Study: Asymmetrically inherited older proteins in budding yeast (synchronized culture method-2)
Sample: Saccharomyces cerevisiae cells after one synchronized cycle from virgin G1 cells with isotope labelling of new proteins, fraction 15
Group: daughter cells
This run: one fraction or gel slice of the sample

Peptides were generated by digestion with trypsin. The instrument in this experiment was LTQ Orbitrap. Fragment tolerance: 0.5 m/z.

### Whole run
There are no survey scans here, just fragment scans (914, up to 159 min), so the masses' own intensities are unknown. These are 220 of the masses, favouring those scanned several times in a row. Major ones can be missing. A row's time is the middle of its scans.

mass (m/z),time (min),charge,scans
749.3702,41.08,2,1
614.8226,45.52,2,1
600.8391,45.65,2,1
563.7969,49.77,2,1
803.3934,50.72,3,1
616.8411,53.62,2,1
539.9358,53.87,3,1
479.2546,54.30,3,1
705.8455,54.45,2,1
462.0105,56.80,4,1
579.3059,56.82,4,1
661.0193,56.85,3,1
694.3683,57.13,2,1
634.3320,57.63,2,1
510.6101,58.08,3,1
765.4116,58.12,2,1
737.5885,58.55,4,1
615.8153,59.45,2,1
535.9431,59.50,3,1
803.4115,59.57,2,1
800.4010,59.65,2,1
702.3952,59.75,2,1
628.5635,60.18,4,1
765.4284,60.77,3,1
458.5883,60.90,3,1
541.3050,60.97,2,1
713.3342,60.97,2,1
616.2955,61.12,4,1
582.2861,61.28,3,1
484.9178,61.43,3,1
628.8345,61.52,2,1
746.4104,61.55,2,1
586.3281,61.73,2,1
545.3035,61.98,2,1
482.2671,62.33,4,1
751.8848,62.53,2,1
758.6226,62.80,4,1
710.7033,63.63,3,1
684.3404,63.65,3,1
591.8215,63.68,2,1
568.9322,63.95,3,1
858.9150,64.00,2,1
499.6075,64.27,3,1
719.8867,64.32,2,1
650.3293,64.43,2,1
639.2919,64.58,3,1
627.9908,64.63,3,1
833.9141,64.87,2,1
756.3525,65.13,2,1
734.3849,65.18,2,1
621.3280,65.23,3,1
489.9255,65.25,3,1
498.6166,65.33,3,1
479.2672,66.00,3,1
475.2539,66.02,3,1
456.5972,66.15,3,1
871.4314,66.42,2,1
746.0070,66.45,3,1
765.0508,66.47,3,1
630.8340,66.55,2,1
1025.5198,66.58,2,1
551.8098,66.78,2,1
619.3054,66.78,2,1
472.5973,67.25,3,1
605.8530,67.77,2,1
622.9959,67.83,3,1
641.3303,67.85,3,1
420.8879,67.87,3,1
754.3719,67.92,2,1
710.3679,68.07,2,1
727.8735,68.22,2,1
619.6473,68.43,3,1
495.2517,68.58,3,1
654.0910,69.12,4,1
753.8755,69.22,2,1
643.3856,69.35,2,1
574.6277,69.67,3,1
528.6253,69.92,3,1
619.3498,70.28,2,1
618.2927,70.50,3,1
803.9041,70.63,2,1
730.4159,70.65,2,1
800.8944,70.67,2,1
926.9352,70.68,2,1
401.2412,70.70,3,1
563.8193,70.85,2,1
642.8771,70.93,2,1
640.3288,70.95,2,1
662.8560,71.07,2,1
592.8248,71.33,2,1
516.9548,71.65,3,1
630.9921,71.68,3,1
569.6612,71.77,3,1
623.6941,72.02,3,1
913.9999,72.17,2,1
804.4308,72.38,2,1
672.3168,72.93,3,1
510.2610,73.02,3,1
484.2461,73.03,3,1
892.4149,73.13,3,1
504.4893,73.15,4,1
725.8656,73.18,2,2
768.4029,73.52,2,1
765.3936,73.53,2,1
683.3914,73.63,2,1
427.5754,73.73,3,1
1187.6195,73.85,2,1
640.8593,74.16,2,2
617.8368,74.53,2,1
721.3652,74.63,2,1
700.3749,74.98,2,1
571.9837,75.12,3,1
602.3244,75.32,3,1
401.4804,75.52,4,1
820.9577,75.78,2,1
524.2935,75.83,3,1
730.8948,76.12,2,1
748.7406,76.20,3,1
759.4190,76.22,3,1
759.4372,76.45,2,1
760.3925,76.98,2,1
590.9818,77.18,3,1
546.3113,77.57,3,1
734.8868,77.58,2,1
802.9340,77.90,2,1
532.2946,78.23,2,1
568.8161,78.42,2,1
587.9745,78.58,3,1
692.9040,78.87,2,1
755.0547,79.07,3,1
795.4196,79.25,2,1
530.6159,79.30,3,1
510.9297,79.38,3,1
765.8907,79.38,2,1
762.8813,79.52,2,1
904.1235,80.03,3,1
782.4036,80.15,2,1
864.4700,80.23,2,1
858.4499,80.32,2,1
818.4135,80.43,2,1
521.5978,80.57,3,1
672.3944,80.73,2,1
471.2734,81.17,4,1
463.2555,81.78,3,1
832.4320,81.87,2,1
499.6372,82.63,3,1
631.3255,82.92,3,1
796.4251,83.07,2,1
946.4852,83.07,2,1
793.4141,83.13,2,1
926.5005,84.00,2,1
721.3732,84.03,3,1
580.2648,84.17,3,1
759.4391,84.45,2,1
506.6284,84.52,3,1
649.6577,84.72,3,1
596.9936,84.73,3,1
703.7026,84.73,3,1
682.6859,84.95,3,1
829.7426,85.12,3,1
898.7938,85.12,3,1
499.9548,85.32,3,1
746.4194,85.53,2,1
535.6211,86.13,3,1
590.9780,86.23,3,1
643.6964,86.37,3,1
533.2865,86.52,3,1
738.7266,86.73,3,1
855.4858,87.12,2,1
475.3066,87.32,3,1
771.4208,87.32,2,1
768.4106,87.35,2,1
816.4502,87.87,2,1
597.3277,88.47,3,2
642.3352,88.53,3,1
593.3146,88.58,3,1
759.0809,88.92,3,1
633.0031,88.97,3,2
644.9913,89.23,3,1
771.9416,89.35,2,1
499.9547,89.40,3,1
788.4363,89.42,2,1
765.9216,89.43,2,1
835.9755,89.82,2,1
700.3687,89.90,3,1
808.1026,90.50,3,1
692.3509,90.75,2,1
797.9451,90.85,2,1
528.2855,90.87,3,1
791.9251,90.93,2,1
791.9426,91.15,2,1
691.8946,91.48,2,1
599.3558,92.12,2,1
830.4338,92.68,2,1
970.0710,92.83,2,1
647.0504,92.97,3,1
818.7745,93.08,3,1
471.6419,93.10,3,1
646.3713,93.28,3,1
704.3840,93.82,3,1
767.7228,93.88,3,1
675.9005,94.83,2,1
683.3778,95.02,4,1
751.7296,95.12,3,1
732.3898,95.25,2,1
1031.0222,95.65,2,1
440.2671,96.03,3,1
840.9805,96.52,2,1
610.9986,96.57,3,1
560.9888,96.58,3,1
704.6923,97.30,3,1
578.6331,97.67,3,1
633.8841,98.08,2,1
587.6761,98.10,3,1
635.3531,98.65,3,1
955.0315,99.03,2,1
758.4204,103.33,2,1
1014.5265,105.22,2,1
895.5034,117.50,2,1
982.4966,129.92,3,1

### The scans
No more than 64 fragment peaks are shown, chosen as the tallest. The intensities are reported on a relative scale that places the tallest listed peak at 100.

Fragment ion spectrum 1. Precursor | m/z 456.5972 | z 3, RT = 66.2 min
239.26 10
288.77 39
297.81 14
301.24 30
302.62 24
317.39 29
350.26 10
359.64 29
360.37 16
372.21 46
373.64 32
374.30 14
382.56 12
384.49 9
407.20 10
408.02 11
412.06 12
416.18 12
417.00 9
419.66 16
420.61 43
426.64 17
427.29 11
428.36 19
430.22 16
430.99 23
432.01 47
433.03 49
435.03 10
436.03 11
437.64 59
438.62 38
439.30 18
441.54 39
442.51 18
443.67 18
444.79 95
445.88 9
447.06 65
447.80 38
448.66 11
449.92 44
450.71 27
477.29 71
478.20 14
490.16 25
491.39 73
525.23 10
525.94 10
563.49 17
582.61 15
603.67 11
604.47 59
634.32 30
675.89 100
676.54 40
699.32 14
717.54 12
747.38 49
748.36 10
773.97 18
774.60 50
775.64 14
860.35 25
Peptide candidates:
- QNDHVGIILAGPK[+6.0201], probability 99%
Protein: Uncharacterized isomerase YHI9 (YHI9, P38765)
What each peak is: 491.39 (y5) | 604.47 (y6 +I) | 717.54 (y7 +I) | 359.64 (y7 2+) | 774.60 (y8 +G) | 437.64 (y9 2+ +V) | 563.49 (y11 2+ +DH) | 297.81 (b5 2+) | 439.30 (b8 2+ +GII) | 775.64 (y8 M+1)

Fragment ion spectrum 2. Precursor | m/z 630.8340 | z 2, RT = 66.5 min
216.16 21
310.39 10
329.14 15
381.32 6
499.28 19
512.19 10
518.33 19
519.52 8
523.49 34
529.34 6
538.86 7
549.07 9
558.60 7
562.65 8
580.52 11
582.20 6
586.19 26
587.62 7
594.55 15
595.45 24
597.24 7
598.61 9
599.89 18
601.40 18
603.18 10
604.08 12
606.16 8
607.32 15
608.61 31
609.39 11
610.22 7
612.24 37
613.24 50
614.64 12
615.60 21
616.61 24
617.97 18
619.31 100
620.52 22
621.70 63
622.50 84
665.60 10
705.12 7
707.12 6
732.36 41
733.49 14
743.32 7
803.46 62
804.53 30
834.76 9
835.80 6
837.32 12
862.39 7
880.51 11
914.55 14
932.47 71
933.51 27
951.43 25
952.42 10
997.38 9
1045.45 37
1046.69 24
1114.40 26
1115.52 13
Peptide candidates:
- TNIEALTHAYK, probability 99%
Protein: Pre-rRNA-processing protein IPI3 (IPI3, P53877)
What each peak is: 381.32 (y3 +AYK) | 518.33 (y4 +H) | 619.31 (y5 +T) | 310.39 (y5 2+) | 732.36 (y6 +L) | 803.46 (y7 +A) | 932.47 (y8 +E) | 1045.45 (y9 +I) | 523.49 (y9 2+) | 580.52 (y10 2+ +N) | 216.16 (b2 +TN) | 329.14 (b3 +I) | 529.34 (b5 +EA) | 743.32 (b7 +LT) | 880.51 (b8 +H) | 951.43 (b9 +A) | 1114.40 (b10 +Y) | 512.19 (b5-NH3) | 862.39 (b8-H2O) | 621.70 (precursor-H2O 2+) | 519.52 (y4 M+1) | 733.49 (y6 M+1) | 804.53 (y7 M+1) | 952.42 (b9 M+1) | 1115.52 (b10 M+1)

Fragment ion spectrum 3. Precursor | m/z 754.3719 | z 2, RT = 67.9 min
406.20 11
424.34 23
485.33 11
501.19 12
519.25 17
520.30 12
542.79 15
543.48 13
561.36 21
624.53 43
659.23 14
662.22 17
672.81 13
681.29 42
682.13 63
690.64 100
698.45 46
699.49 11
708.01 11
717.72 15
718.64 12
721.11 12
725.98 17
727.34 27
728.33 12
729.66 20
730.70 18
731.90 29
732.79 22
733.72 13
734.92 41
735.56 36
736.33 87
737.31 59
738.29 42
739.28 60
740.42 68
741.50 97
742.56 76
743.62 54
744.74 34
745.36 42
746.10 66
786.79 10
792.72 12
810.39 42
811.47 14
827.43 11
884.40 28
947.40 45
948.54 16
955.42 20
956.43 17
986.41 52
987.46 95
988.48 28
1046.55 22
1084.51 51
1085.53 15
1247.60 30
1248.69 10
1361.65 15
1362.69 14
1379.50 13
Peptide candidates:
- KGFEVHWAEYNK, probability 99%
Protein: ATP-dependent 6-phosphofructokinase subunit alpha (PFK1, P16861)
What each peak is: 424.34 (y3 +YNK) | 810.39 (y6 +WAE) | 947.40 (y7 +H) | 1046.55 (y8 +V) | 1379.50 (y11 +GFE) | 690.64 (y11 2+) | 561.36 (b5) | 698.45 (b6 +H) | 884.40 (b7 +W) | 955.42 (b8 +A) | 1084.51 (b9 +E) | 542.79 (b9 2+) | 1247.60 (b10 +Y) | 1361.65 (b11 +N) | 406.20 (y3-H2O) | 624.53 (b10 2+ or y5) | 745.36 (precursor-H2O 2+) | 699.49 (b6 M+1) | 811.47 (y6 M+1) | 948.54 (y7 M+1) | 1085.53 (b9 M+1) | 1248.69 (b10 M+1) | 1362.69 (b11 M+1)

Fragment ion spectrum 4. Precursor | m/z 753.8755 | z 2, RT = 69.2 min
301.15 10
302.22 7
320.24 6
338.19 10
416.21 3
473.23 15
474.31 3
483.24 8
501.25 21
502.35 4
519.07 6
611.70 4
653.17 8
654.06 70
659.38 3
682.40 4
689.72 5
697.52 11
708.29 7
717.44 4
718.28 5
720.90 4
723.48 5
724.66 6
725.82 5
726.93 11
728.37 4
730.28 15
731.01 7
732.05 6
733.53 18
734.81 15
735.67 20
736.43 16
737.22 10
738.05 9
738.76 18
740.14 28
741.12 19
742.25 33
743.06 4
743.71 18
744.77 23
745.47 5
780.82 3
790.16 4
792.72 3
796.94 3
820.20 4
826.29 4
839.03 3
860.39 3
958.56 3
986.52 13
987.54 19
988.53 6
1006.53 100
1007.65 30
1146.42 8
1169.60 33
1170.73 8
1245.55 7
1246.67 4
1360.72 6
Peptide candidates:
- ISHYPQC[+57.0215]FIVDK, probability 99%
Protein: tRNA (guanine-N(7)-)-methyltransferase non-catalytic subunit TRM82 (TRM82, Q03774)
What each peak is: 1006.53 (y8) | 1169.60 (y9 +Y) | 654.06 (y10 2+ +H) | 697.52 (y11 2+ +S) | 338.19 (b3 +ISH) | 501.25 (b4 +Y) | 1146.42 (b9) | 1245.55 (b10 +V) | 1360.72 (b11 +D) | 320.24 (b3-H2O) | 483.24 (b4-H2O) | 708.29 (b6-H2O) | 473.23 (a4) | 744.77 (precursor-H2O 2+) | 502.35 (b4 M+1) | 1007.65 (y8 M+1) | 1170.73 (y9 M+1) | 1246.67 (b10 M+1)

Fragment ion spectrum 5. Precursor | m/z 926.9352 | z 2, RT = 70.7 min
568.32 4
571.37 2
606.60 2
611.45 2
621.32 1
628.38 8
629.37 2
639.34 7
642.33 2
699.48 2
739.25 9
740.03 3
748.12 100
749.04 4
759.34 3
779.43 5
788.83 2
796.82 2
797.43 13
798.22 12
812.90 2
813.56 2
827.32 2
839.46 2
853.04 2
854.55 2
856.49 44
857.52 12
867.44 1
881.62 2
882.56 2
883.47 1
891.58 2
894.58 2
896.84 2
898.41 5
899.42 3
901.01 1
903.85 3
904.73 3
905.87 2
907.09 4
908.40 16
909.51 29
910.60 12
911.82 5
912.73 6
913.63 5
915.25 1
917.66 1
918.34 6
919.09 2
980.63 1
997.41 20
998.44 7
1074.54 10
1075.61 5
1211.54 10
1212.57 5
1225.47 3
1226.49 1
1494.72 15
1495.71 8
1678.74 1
Peptide candidates:
- MQVPGEHFAPMGPNGQR, probability 99%
Protein: SED5-binding protein 3 (SFB3, P38810)
What each peak is: 571.37 (y5) | 628.38 (y6 +G) | 759.34 (y7 +M) | 856.49 (y8 +P) | 1074.54 (y10 +FA) | 1211.54 (y11 +H) | 606.60 (y11 2+) | 1494.72 (y14 +PGE) | 748.12 (y14 2+) | 797.43 (y15 2+ +V) | 779.43 (b7) | 997.41 (b9 +FA) | 1225.47 (b11 +PM) | 611.45 (y6-NH3) | 908.40 (b8-H2O) | 898.41 (a8) | 909.51 (b8-NH3 or y9-H2O) | 629.37 (y6 M+1) | 857.52 (y8 M+1) | 998.44 (b9 M+1) | 1075.61 (y10 M+1) | 1212.57 (y11 M+1) | 1226.49 (b11 M+1) | 1495.71 (y14 M+1)

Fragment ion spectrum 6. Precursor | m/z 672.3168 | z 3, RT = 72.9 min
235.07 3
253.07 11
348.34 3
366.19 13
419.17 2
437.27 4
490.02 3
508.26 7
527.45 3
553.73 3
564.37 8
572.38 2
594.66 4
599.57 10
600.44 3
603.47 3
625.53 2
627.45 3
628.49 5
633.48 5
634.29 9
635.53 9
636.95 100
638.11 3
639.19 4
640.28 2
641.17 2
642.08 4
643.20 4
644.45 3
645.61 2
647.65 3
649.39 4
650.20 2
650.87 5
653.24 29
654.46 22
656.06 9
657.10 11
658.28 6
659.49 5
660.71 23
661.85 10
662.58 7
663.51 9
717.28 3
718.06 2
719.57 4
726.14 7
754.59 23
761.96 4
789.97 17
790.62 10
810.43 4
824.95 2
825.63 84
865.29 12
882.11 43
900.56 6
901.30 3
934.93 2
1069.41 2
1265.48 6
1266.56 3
Peptide candidates:
- DHIAAGGKPVC[+57.0215]VMDAWC[+57.0215]K, probability 99%
Protein: C-22 sterol desaturase ERG5 (ERG5, P54781)
What each peak is: 810.43 (y6) | 1069.41 (y8 +C[+57.0215]V) | 1265.48 (y10 +PV) | 633.48 (y10 2+) | 754.59 (y13 2+ +GGK) | 789.97 (y14 2+ +A) | 825.63 (y15 2+ +A) | 882.11 (y16 2+ +I) | 634.29 (y17 3+ +H) | 253.07 (b2 +DH) | 366.19 (b3 +I) | 437.27 (b4 +A) | 508.26 (b5 +A) | 553.73 (b11 2+) | 603.47 (b12 2+ +V) | 761.96 (b15 2+ +MDA) | 934.93 (b17 2+ +WC[+57.0215]) | 235.07 (b2-H2O) | 419.17 (b4-H2O) | 1266.56 (y10 M+1)

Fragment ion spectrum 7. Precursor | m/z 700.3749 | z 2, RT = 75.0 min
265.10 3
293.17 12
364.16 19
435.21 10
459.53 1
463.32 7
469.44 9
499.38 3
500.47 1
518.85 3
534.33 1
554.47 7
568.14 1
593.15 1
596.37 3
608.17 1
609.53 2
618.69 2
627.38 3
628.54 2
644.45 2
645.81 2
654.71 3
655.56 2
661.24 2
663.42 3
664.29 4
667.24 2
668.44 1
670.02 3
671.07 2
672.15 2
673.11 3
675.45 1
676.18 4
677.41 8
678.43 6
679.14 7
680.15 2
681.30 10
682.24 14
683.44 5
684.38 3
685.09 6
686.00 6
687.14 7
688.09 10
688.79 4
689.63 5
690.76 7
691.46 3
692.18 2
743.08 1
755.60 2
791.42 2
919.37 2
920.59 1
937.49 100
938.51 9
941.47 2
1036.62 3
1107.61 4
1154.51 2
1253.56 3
Peptide candidates:
- YEAVPMLHNVVK, probability 99%
Protein: Alpha-mannosidase (AMS1, P22855)
What each peak is: 596.37 (y5) | 937.49 (y8 +PML) | 469.44 (y8 2+) | 1036.62 (y9 +V) | 518.85 (y9 2+) | 1107.61 (y10 +A) | 554.47 (y10 2+) | 293.17 (b2 +YE) | 364.16 (b3 +A) | 463.32 (b4 +V) | 941.47 (b8) | 1154.51 (b10 +NV) | 1253.56 (b11 +V) | 265.10 (a2) | 435.21 (a4) | 938.51 (y8 M+1)

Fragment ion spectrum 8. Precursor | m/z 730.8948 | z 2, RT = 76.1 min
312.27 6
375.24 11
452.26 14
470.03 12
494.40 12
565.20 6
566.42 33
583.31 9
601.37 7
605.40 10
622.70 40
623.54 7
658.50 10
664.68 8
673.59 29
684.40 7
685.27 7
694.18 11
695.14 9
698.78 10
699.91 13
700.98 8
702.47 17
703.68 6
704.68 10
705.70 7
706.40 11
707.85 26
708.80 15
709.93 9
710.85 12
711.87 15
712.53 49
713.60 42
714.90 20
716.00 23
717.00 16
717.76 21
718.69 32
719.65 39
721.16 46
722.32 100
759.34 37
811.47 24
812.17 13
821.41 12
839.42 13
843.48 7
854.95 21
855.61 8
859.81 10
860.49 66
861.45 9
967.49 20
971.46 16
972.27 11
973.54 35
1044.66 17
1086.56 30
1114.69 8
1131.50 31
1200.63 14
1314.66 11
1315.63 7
Peptide candidates:
- DTISAITHQLNNK[+6.0201], probability 99%
Protein: DNA-directed RNA polymerase III subunit RPC8 (RPC25, P35718)
What each peak is: 494.40 (y4) | 759.34 (y6 +HQ) | 860.49 (y7 +T) | 973.54 (y8 +I) | 1044.66 (y9 +A) | 1131.50 (y10 +S) | 566.42 (y10 2+) | 673.59 (y12 2+ +TI) | 601.37 (b6) | 702.47 (b7 +T) | 839.42 (b8 +H) | 967.49 (b9 +Q) | 605.40 (y5-NH3) | 843.48 (y7-NH3) | 1114.69 (y10-NH3) | 312.27 (b3-H2O) | 583.31 (b6-H2O) | 684.40 (b7-H2O) | 685.27 (b7-NH3) | 821.41 (b8-H2O) | 622.70 (y11 2+ or y5) | 722.32 (precursor-H2O 2+) | 861.45 (y7 M+1)

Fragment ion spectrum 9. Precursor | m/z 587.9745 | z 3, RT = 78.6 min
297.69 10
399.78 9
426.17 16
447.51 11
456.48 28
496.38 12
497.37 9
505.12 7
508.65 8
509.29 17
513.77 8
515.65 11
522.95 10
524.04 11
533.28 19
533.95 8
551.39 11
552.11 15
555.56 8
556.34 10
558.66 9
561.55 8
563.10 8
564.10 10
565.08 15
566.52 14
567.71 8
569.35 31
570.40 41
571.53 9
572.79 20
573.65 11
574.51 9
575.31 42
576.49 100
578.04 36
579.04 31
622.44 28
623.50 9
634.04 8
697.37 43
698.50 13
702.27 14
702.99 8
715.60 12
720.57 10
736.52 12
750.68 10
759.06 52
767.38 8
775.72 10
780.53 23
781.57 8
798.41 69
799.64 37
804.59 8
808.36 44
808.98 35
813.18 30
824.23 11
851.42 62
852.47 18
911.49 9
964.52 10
Peptide candidates:
- HGQWLNDLTNSHLVK, probability 99%
Protein: Vacuolar transporter chaperone complex subunit 2 (VTC2, P43585)
What each peak is: 496.38 (y4) | 697.37 (y6 +NS) | 798.41 (y7 +T) | 399.78 (y7 2+) | 911.49 (y8 +L) | 456.48 (y8 2+) | 513.77 (y9 2+ +D) | 720.57 (y12 2+ +WLN) | 813.18 (y14 2+ +GQ) | 509.29 (b4) | 622.44 (b5 +L) | 736.52 (b6 +N) | 851.42 (b7 +D) | 426.17 (b7 2+) | 964.52 (b8 +L) | 533.28 (b9 2+ +T) | 634.04 (b11 2+ +NS) | 702.27 (b12 2+ +H) | 759.06 (b13 2+ +L) | 808.36 (b14 2+ +V) | 623.50 (b5 M+1) | 698.50 (y6 M+1) | 852.47 (b7 M+1)

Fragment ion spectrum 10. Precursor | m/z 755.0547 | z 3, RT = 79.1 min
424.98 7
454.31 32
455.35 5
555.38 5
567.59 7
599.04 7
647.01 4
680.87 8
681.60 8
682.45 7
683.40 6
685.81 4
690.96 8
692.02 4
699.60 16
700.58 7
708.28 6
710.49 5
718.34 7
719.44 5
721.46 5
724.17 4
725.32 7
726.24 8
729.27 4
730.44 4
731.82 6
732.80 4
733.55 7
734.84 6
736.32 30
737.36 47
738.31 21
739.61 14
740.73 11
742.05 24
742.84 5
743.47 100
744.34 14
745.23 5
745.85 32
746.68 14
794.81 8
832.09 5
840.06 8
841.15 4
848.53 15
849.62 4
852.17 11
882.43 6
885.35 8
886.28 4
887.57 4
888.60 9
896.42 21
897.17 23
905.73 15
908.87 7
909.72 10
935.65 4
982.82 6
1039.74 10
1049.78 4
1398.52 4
Peptide candidates:
- QGNFNNVESHSNSPALLPPLK, probability 99%
Protein: Exocyst complex component EXO84 (EXO84, P38261)
What each peak is: 454.31 (y4) | 848.53 (y8) | 935.65 (y9 +S) | 1049.78 (y10 +N) | 680.87 (y13 2+ +SHS) | 745.85 (y14 2+ +E) | 794.81 (y15 2+ +V) | 852.17 (y16 2+ +N) | 982.82 (y18 2+ +FN) | 1039.74 (y19 2+ +N) | 708.28 (b13 2+) | 905.73 (b17 2+) | 733.55 (y7-H2O) | 736.32 (y14-H2O 2+) | 885.35 (b8-H2O) | 840.06 (b16-H2O 2+) | 896.42 (b17-H2O 2+) | 455.35 (y4 M+1) | 849.62 (y8 M+1)

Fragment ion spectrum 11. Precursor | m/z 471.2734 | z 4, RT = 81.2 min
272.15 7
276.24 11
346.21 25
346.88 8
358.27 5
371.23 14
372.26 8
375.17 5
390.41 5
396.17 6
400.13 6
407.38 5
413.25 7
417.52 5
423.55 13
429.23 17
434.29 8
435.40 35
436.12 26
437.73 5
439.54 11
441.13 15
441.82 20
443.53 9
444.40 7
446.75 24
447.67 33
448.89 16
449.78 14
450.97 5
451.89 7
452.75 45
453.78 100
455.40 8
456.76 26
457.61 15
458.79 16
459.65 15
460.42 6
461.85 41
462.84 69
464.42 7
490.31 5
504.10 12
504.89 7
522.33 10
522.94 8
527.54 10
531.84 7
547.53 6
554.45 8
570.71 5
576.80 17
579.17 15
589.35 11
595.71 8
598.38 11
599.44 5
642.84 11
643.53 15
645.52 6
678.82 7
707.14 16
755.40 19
Peptide candidates:
- EHRPPIDVVIQAGVVPR, probability 90%
Protein: Importin subunit alpha (SRP1, Q02821)
What each peak is: 272.15 (y2 +PR) | 371.23 (y3 +V) | 598.38 (y6 +AGV) | 576.80 (y11 2+) | 522.33 (b9 2+) | 642.84 (b11 2+ +IQ) | 452.75 (b12 3+ +A) | 707.14 (b13 2+ +G) | 579.17 (b10 2+ or y16-H2O 3+) | 599.44 (y6 M+1)

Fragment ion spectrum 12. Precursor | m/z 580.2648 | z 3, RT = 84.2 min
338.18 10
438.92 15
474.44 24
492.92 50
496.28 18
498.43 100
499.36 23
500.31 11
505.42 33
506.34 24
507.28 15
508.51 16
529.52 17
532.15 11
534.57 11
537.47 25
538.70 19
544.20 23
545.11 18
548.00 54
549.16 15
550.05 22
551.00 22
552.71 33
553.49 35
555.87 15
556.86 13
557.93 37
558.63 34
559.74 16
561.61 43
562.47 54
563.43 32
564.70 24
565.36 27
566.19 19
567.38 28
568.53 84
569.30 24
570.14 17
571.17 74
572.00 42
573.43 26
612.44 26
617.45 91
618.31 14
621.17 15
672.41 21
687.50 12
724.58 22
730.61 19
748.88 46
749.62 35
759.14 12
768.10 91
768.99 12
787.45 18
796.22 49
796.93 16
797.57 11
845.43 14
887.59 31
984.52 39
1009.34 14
Peptide candidates:
- FGSFC[+57.0215]HSADILC[+57.0215]YR[+6.0201], probability 99%
Protein: Nucleoporin NUP157 (NUP157, P40064)
What each peak is: 617.45 (y4) | 845.43 (y6 +DI) | 571.17 (y9 2+ +HSA) | 724.58 (y11 2+ +FC[+57.0215]) | 768.10 (y12 2+ +S) | 796.22 (y13 2+ +G) | 1009.34 (b9) | 505.42 (b9 2+) | 561.61 (b10 2+ +I)

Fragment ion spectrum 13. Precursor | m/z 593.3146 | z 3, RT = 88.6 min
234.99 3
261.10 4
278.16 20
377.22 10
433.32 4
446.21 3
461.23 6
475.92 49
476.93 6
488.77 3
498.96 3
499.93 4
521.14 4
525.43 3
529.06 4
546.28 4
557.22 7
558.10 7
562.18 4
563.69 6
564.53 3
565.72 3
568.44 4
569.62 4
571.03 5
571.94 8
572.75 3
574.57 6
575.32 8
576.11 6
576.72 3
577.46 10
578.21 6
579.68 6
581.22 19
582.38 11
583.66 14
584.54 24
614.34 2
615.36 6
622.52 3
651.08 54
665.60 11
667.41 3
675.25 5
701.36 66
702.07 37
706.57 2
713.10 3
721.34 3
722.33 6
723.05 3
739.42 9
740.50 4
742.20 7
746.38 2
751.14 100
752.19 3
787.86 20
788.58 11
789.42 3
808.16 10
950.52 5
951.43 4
Peptide candidates:
- YNVTGNDLLISYHIR, probability 99%
Protein: D-arabinose dehydrogenase [NAD(P)+] heavy chain (ARA1, P38115)
What each peak is: 675.25 (y5) | 788.58 (y6 +I) | 622.52 (y10 2+) | 651.08 (y11 2+ +G) | 701.36 (y12 2+ +T) | 751.14 (y13 2+ +V) | 808.16 (y14 2+ +N) | 278.16 (b2 +YN) | 377.22 (b3 +V) | 789.42 (y6 M+1)

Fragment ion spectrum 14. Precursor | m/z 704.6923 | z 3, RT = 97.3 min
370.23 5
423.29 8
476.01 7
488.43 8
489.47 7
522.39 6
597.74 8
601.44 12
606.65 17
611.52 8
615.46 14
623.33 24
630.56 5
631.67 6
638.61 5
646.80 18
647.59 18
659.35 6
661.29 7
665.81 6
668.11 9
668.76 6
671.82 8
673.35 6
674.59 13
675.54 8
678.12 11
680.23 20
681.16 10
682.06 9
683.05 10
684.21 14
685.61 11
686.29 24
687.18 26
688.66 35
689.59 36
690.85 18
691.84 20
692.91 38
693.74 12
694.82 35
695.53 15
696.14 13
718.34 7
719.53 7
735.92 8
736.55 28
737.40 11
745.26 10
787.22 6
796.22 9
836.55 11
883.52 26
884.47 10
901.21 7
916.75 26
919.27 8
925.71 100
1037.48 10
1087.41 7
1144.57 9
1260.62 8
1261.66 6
Peptide candidates:
- VYPHQQNTGGFFITVFEK, probability 99%
Protein: Multisite-specific tRNA:(cytosine-C(5))-methyltransferase (NCL1, P38205)
What each peak is: 423.29 (y3 +FEK) | 522.39 (y4 +V) | 623.33 (y5 +T) | 883.52 (y7 +FI) | 1087.41 (y9 +GF) | 1144.57 (y10 +G) | 925.71 (y16 2+) | 615.46 (b11 2+) | 688.66 (b12 2+ +F) | 745.26 (b13 2+ +I) | 796.22 (b14 2+ +T) | 919.27 (b16 2+ +VF) | 718.34 (y6-H2O) | 719.53 (y6-NH3) | 836.55 (b15-H2O 2+) | 736.55 (y6 or b13-H2O 2+) | 884.47 (y7 M+1)

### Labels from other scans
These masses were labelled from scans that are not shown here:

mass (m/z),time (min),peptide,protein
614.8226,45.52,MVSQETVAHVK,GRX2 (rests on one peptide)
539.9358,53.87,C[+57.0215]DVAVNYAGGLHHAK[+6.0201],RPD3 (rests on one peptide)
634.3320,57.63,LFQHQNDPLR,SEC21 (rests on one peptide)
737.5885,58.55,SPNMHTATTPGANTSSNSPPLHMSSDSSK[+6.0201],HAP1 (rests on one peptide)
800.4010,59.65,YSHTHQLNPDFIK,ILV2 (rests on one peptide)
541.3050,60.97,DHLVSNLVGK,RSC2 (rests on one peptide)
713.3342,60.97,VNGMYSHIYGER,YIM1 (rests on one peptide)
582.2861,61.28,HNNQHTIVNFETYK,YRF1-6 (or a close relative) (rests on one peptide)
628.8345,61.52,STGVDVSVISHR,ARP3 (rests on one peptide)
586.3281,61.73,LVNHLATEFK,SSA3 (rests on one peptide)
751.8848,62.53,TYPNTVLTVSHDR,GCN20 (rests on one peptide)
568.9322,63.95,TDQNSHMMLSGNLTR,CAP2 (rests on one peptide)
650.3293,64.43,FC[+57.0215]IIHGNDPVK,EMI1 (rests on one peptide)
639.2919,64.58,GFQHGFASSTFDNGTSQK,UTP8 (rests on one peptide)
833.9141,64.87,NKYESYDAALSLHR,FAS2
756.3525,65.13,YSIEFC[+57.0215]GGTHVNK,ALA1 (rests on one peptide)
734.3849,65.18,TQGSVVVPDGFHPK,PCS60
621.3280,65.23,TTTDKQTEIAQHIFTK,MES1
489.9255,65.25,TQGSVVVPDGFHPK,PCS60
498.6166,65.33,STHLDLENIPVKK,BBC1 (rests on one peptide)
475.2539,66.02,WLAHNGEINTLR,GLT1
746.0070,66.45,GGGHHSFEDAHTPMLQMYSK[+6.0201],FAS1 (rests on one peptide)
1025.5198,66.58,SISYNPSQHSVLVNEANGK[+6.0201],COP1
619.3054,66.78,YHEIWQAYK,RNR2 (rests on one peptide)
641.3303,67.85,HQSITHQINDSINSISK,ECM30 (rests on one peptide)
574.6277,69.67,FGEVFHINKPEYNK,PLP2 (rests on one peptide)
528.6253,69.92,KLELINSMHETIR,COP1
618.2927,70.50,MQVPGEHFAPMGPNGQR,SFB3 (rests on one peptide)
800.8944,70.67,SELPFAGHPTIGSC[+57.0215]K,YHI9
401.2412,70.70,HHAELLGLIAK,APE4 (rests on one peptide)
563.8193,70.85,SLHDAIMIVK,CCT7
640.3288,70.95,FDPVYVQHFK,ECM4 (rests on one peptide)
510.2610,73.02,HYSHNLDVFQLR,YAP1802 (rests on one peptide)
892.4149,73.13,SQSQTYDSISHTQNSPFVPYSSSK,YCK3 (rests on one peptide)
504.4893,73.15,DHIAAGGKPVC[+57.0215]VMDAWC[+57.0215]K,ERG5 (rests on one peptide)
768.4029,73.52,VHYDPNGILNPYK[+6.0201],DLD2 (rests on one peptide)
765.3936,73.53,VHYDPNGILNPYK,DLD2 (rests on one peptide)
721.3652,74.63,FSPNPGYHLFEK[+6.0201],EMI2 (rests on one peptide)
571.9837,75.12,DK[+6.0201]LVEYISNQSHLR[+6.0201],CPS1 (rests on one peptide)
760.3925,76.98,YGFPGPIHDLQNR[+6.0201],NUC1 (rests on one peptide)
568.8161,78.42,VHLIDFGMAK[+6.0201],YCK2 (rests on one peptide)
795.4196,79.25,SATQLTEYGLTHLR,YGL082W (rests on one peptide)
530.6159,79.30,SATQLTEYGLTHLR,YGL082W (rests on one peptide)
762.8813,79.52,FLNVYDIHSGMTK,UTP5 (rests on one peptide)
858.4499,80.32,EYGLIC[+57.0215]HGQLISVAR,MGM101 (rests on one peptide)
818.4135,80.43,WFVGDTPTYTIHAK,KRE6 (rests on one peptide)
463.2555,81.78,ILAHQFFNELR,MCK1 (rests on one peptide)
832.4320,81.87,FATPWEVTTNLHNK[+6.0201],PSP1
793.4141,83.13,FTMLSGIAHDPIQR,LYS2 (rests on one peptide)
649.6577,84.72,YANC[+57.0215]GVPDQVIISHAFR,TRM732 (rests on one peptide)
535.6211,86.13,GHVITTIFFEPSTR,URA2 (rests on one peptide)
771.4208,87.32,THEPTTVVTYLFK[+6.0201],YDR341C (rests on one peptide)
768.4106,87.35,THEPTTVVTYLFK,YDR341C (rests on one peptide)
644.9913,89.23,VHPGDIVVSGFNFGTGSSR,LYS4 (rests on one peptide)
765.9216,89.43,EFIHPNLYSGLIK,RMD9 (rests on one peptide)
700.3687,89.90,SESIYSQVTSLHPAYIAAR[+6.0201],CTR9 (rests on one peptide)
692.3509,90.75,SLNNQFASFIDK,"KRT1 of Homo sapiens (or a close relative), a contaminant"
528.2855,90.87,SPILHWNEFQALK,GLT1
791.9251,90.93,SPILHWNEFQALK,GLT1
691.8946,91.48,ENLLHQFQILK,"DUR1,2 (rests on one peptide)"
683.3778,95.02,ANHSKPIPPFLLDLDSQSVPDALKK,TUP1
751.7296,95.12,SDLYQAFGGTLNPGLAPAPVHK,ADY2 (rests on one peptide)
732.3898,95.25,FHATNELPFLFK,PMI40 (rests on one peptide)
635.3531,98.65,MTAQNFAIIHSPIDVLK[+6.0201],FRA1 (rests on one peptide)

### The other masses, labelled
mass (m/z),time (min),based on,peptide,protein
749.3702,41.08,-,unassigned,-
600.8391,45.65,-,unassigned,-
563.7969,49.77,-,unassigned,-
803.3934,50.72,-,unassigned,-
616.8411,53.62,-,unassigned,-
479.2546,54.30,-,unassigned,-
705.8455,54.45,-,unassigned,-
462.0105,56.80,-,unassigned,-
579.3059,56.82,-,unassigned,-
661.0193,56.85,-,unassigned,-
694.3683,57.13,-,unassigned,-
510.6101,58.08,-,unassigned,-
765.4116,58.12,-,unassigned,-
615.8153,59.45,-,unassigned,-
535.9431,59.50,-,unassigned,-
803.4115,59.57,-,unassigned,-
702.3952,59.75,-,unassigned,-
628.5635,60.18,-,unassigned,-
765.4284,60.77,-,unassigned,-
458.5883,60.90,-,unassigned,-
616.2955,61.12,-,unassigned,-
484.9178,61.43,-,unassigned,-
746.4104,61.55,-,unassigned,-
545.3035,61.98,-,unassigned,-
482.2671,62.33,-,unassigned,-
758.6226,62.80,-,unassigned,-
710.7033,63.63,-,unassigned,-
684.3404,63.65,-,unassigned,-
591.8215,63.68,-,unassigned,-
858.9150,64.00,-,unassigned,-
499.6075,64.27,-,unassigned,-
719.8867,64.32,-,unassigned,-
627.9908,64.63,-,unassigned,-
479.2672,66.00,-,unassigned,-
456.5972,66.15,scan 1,QNDHVGIILAGPK[+6.0201],YHI9
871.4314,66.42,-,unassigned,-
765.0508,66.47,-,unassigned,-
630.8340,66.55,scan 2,TNIEALTHAYK,IPI3
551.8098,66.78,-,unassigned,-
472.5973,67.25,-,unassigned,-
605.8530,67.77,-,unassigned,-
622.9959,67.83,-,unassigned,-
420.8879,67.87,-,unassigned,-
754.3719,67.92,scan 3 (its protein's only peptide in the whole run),KGFEVHWAEYNK,PFK1 (rests on one peptide)
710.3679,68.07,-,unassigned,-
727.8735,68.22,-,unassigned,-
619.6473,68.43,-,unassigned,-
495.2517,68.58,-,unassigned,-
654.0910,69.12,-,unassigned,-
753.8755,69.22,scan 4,ISHYPQC[+57.0215]FIVDK,TRM82
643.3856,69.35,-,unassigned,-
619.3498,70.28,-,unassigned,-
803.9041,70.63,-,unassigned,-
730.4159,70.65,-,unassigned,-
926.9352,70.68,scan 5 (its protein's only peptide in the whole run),MQVPGEHFAPMGPNGQR,SFB3 (rests on one peptide)
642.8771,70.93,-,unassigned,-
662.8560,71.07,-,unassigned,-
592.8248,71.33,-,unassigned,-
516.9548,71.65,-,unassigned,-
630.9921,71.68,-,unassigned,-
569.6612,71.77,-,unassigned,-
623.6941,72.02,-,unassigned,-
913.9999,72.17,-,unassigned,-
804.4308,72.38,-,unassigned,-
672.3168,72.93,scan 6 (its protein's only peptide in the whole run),DHIAAGGKPVC[+57.0215]VMDAWC[+57.0215]K,ERG5 (rests on one peptide)
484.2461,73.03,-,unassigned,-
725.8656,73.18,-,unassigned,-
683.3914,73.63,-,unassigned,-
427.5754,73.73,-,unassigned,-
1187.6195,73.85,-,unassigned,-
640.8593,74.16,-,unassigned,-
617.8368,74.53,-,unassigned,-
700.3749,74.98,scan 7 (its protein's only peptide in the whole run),YEAVPMLHNVVK,AMS1 (rests on one peptide)
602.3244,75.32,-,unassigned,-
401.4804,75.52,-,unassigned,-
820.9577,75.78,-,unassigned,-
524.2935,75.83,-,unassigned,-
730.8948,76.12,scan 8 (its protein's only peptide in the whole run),DTISAITHQLNNK[+6.0201],RPC25 (rests on one peptide)
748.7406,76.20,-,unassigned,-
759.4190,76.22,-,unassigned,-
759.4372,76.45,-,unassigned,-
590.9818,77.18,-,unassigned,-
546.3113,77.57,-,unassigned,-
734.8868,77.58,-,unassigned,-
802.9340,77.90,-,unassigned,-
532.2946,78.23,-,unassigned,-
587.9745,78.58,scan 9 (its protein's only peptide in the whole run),HGQWLNDLTNSHLVK,VTC2 (rests on one peptide)
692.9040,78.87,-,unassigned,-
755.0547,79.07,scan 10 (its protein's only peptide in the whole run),QGNFNNVESHSNSPALLPPLK,EXO84 (rests on one peptide)
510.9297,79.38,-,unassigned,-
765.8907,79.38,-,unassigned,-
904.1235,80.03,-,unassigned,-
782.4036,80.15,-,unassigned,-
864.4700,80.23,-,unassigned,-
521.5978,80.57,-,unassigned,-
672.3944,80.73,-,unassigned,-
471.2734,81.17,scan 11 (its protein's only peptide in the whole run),EHRPPIDVVIQAGVVPR,SRP1 (rests on one peptide)
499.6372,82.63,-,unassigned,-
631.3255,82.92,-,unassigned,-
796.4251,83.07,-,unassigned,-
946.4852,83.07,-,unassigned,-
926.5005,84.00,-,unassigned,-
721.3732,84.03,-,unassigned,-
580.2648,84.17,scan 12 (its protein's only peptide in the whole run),FGSFC[+57.0215]HSADILC[+57.0215]YR[+6.0201],NUP157 (rests on one peptide)
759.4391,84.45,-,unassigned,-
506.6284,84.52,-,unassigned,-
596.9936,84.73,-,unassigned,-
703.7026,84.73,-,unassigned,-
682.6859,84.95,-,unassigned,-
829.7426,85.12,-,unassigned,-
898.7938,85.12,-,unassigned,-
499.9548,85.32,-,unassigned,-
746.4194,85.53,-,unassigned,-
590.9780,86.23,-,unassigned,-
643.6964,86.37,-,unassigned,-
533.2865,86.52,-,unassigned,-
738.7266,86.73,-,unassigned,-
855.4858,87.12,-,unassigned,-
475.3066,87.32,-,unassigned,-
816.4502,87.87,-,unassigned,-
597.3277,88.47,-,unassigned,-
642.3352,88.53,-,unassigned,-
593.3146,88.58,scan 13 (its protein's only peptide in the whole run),YNVTGNDLLISYHIR,ARA1 (rests on one peptide)
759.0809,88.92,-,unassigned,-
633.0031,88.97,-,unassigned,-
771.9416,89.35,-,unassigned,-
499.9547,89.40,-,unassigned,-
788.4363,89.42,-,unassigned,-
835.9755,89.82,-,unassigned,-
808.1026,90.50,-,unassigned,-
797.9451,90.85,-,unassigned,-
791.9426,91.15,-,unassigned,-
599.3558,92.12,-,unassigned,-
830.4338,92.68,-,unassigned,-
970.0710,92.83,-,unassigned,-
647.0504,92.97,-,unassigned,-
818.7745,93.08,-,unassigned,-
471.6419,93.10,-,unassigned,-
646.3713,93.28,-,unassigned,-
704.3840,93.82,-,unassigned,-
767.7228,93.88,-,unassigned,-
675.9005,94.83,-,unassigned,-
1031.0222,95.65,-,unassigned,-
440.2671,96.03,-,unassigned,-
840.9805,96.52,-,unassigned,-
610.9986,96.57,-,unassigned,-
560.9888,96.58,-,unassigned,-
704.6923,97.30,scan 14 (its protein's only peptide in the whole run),VYPHQQNTGGFFITVFEK,NCL1 (rests on one peptide)
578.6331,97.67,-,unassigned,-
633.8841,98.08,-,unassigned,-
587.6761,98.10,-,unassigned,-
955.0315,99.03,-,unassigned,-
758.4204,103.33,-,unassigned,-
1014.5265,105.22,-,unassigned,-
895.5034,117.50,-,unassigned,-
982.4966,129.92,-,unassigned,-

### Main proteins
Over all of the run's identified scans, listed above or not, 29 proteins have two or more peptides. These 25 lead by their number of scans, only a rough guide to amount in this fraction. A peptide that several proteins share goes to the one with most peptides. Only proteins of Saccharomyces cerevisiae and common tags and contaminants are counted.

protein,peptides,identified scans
"Elongation factor 1-alpha (TEF1, P02994)",4,25
"Large ribosomal subunit protein uL3 (RPL3, P14126)",2,6
"Nucleolar protein 6 (NOP6, Q07623)",2,5
"Phosphoglycerate kinase (PGK1, P00560)",2,5
"Methionine--tRNA ligase, cytoplasmic (MES1, P00958)",4,4
"Elongation factor 2 (EFT1, P32324)",3,4
"Coatomer subunit alpha (COP1, P53622)",2,4
"Oxalate--CoA ligase (PCS60, P38137)",2,4
"Glutamate synthase [NADH] (GLT1, Q12680)",2,4
"V-type proton ATPase catalytic subunit A (VMA1, P17255)",3,3
"Keratin, type II cytoskeletal 1 (KRT1, P04264, Homo sapiens), a common contaminant",3,3
"tRNA (guanine-N(7)-)-methyltransferase non-catalytic subunit TRM82 (TRM82, Q03774)",2,3
"Fatty acid synthase subunit alpha (FAS2, P19097)",2,3
"Asparagine synthetase [glutamine-hydrolyzing] 2 (ASN2, P49090)",2,3
"Protein DOA1 (DOA1, P36037)",2,3
"Large ribosomal subunit protein uL6A (RPL9A, P05738) (or a close relative)",2,3
"Replication factor C subunit 4 (RFC4, P40339)",2,3
"Pre-rRNA-processing protein IPI3 (IPI3, P53877)",2,3
"Protein SCP160 (SCP160, P06105)",2,3
"Trehalose synthase complex regulatory subunit TSL1 (TSL1, P38427)",2,2
"Heat shock protein SSA1 (SSA1, P10591) (or a close relative)",2,2
"T-complex protein 1 subunit beta (CCT2, P39076)",2,2
"Golgi to ER traffic protein 4 (GET4, Q12125)",2,2
"T-complex protein 1 subunit eta (CCT7, P42943)",2,2
"Uncharacterized isomerase YHI9 (YHI9, P38765)",2,2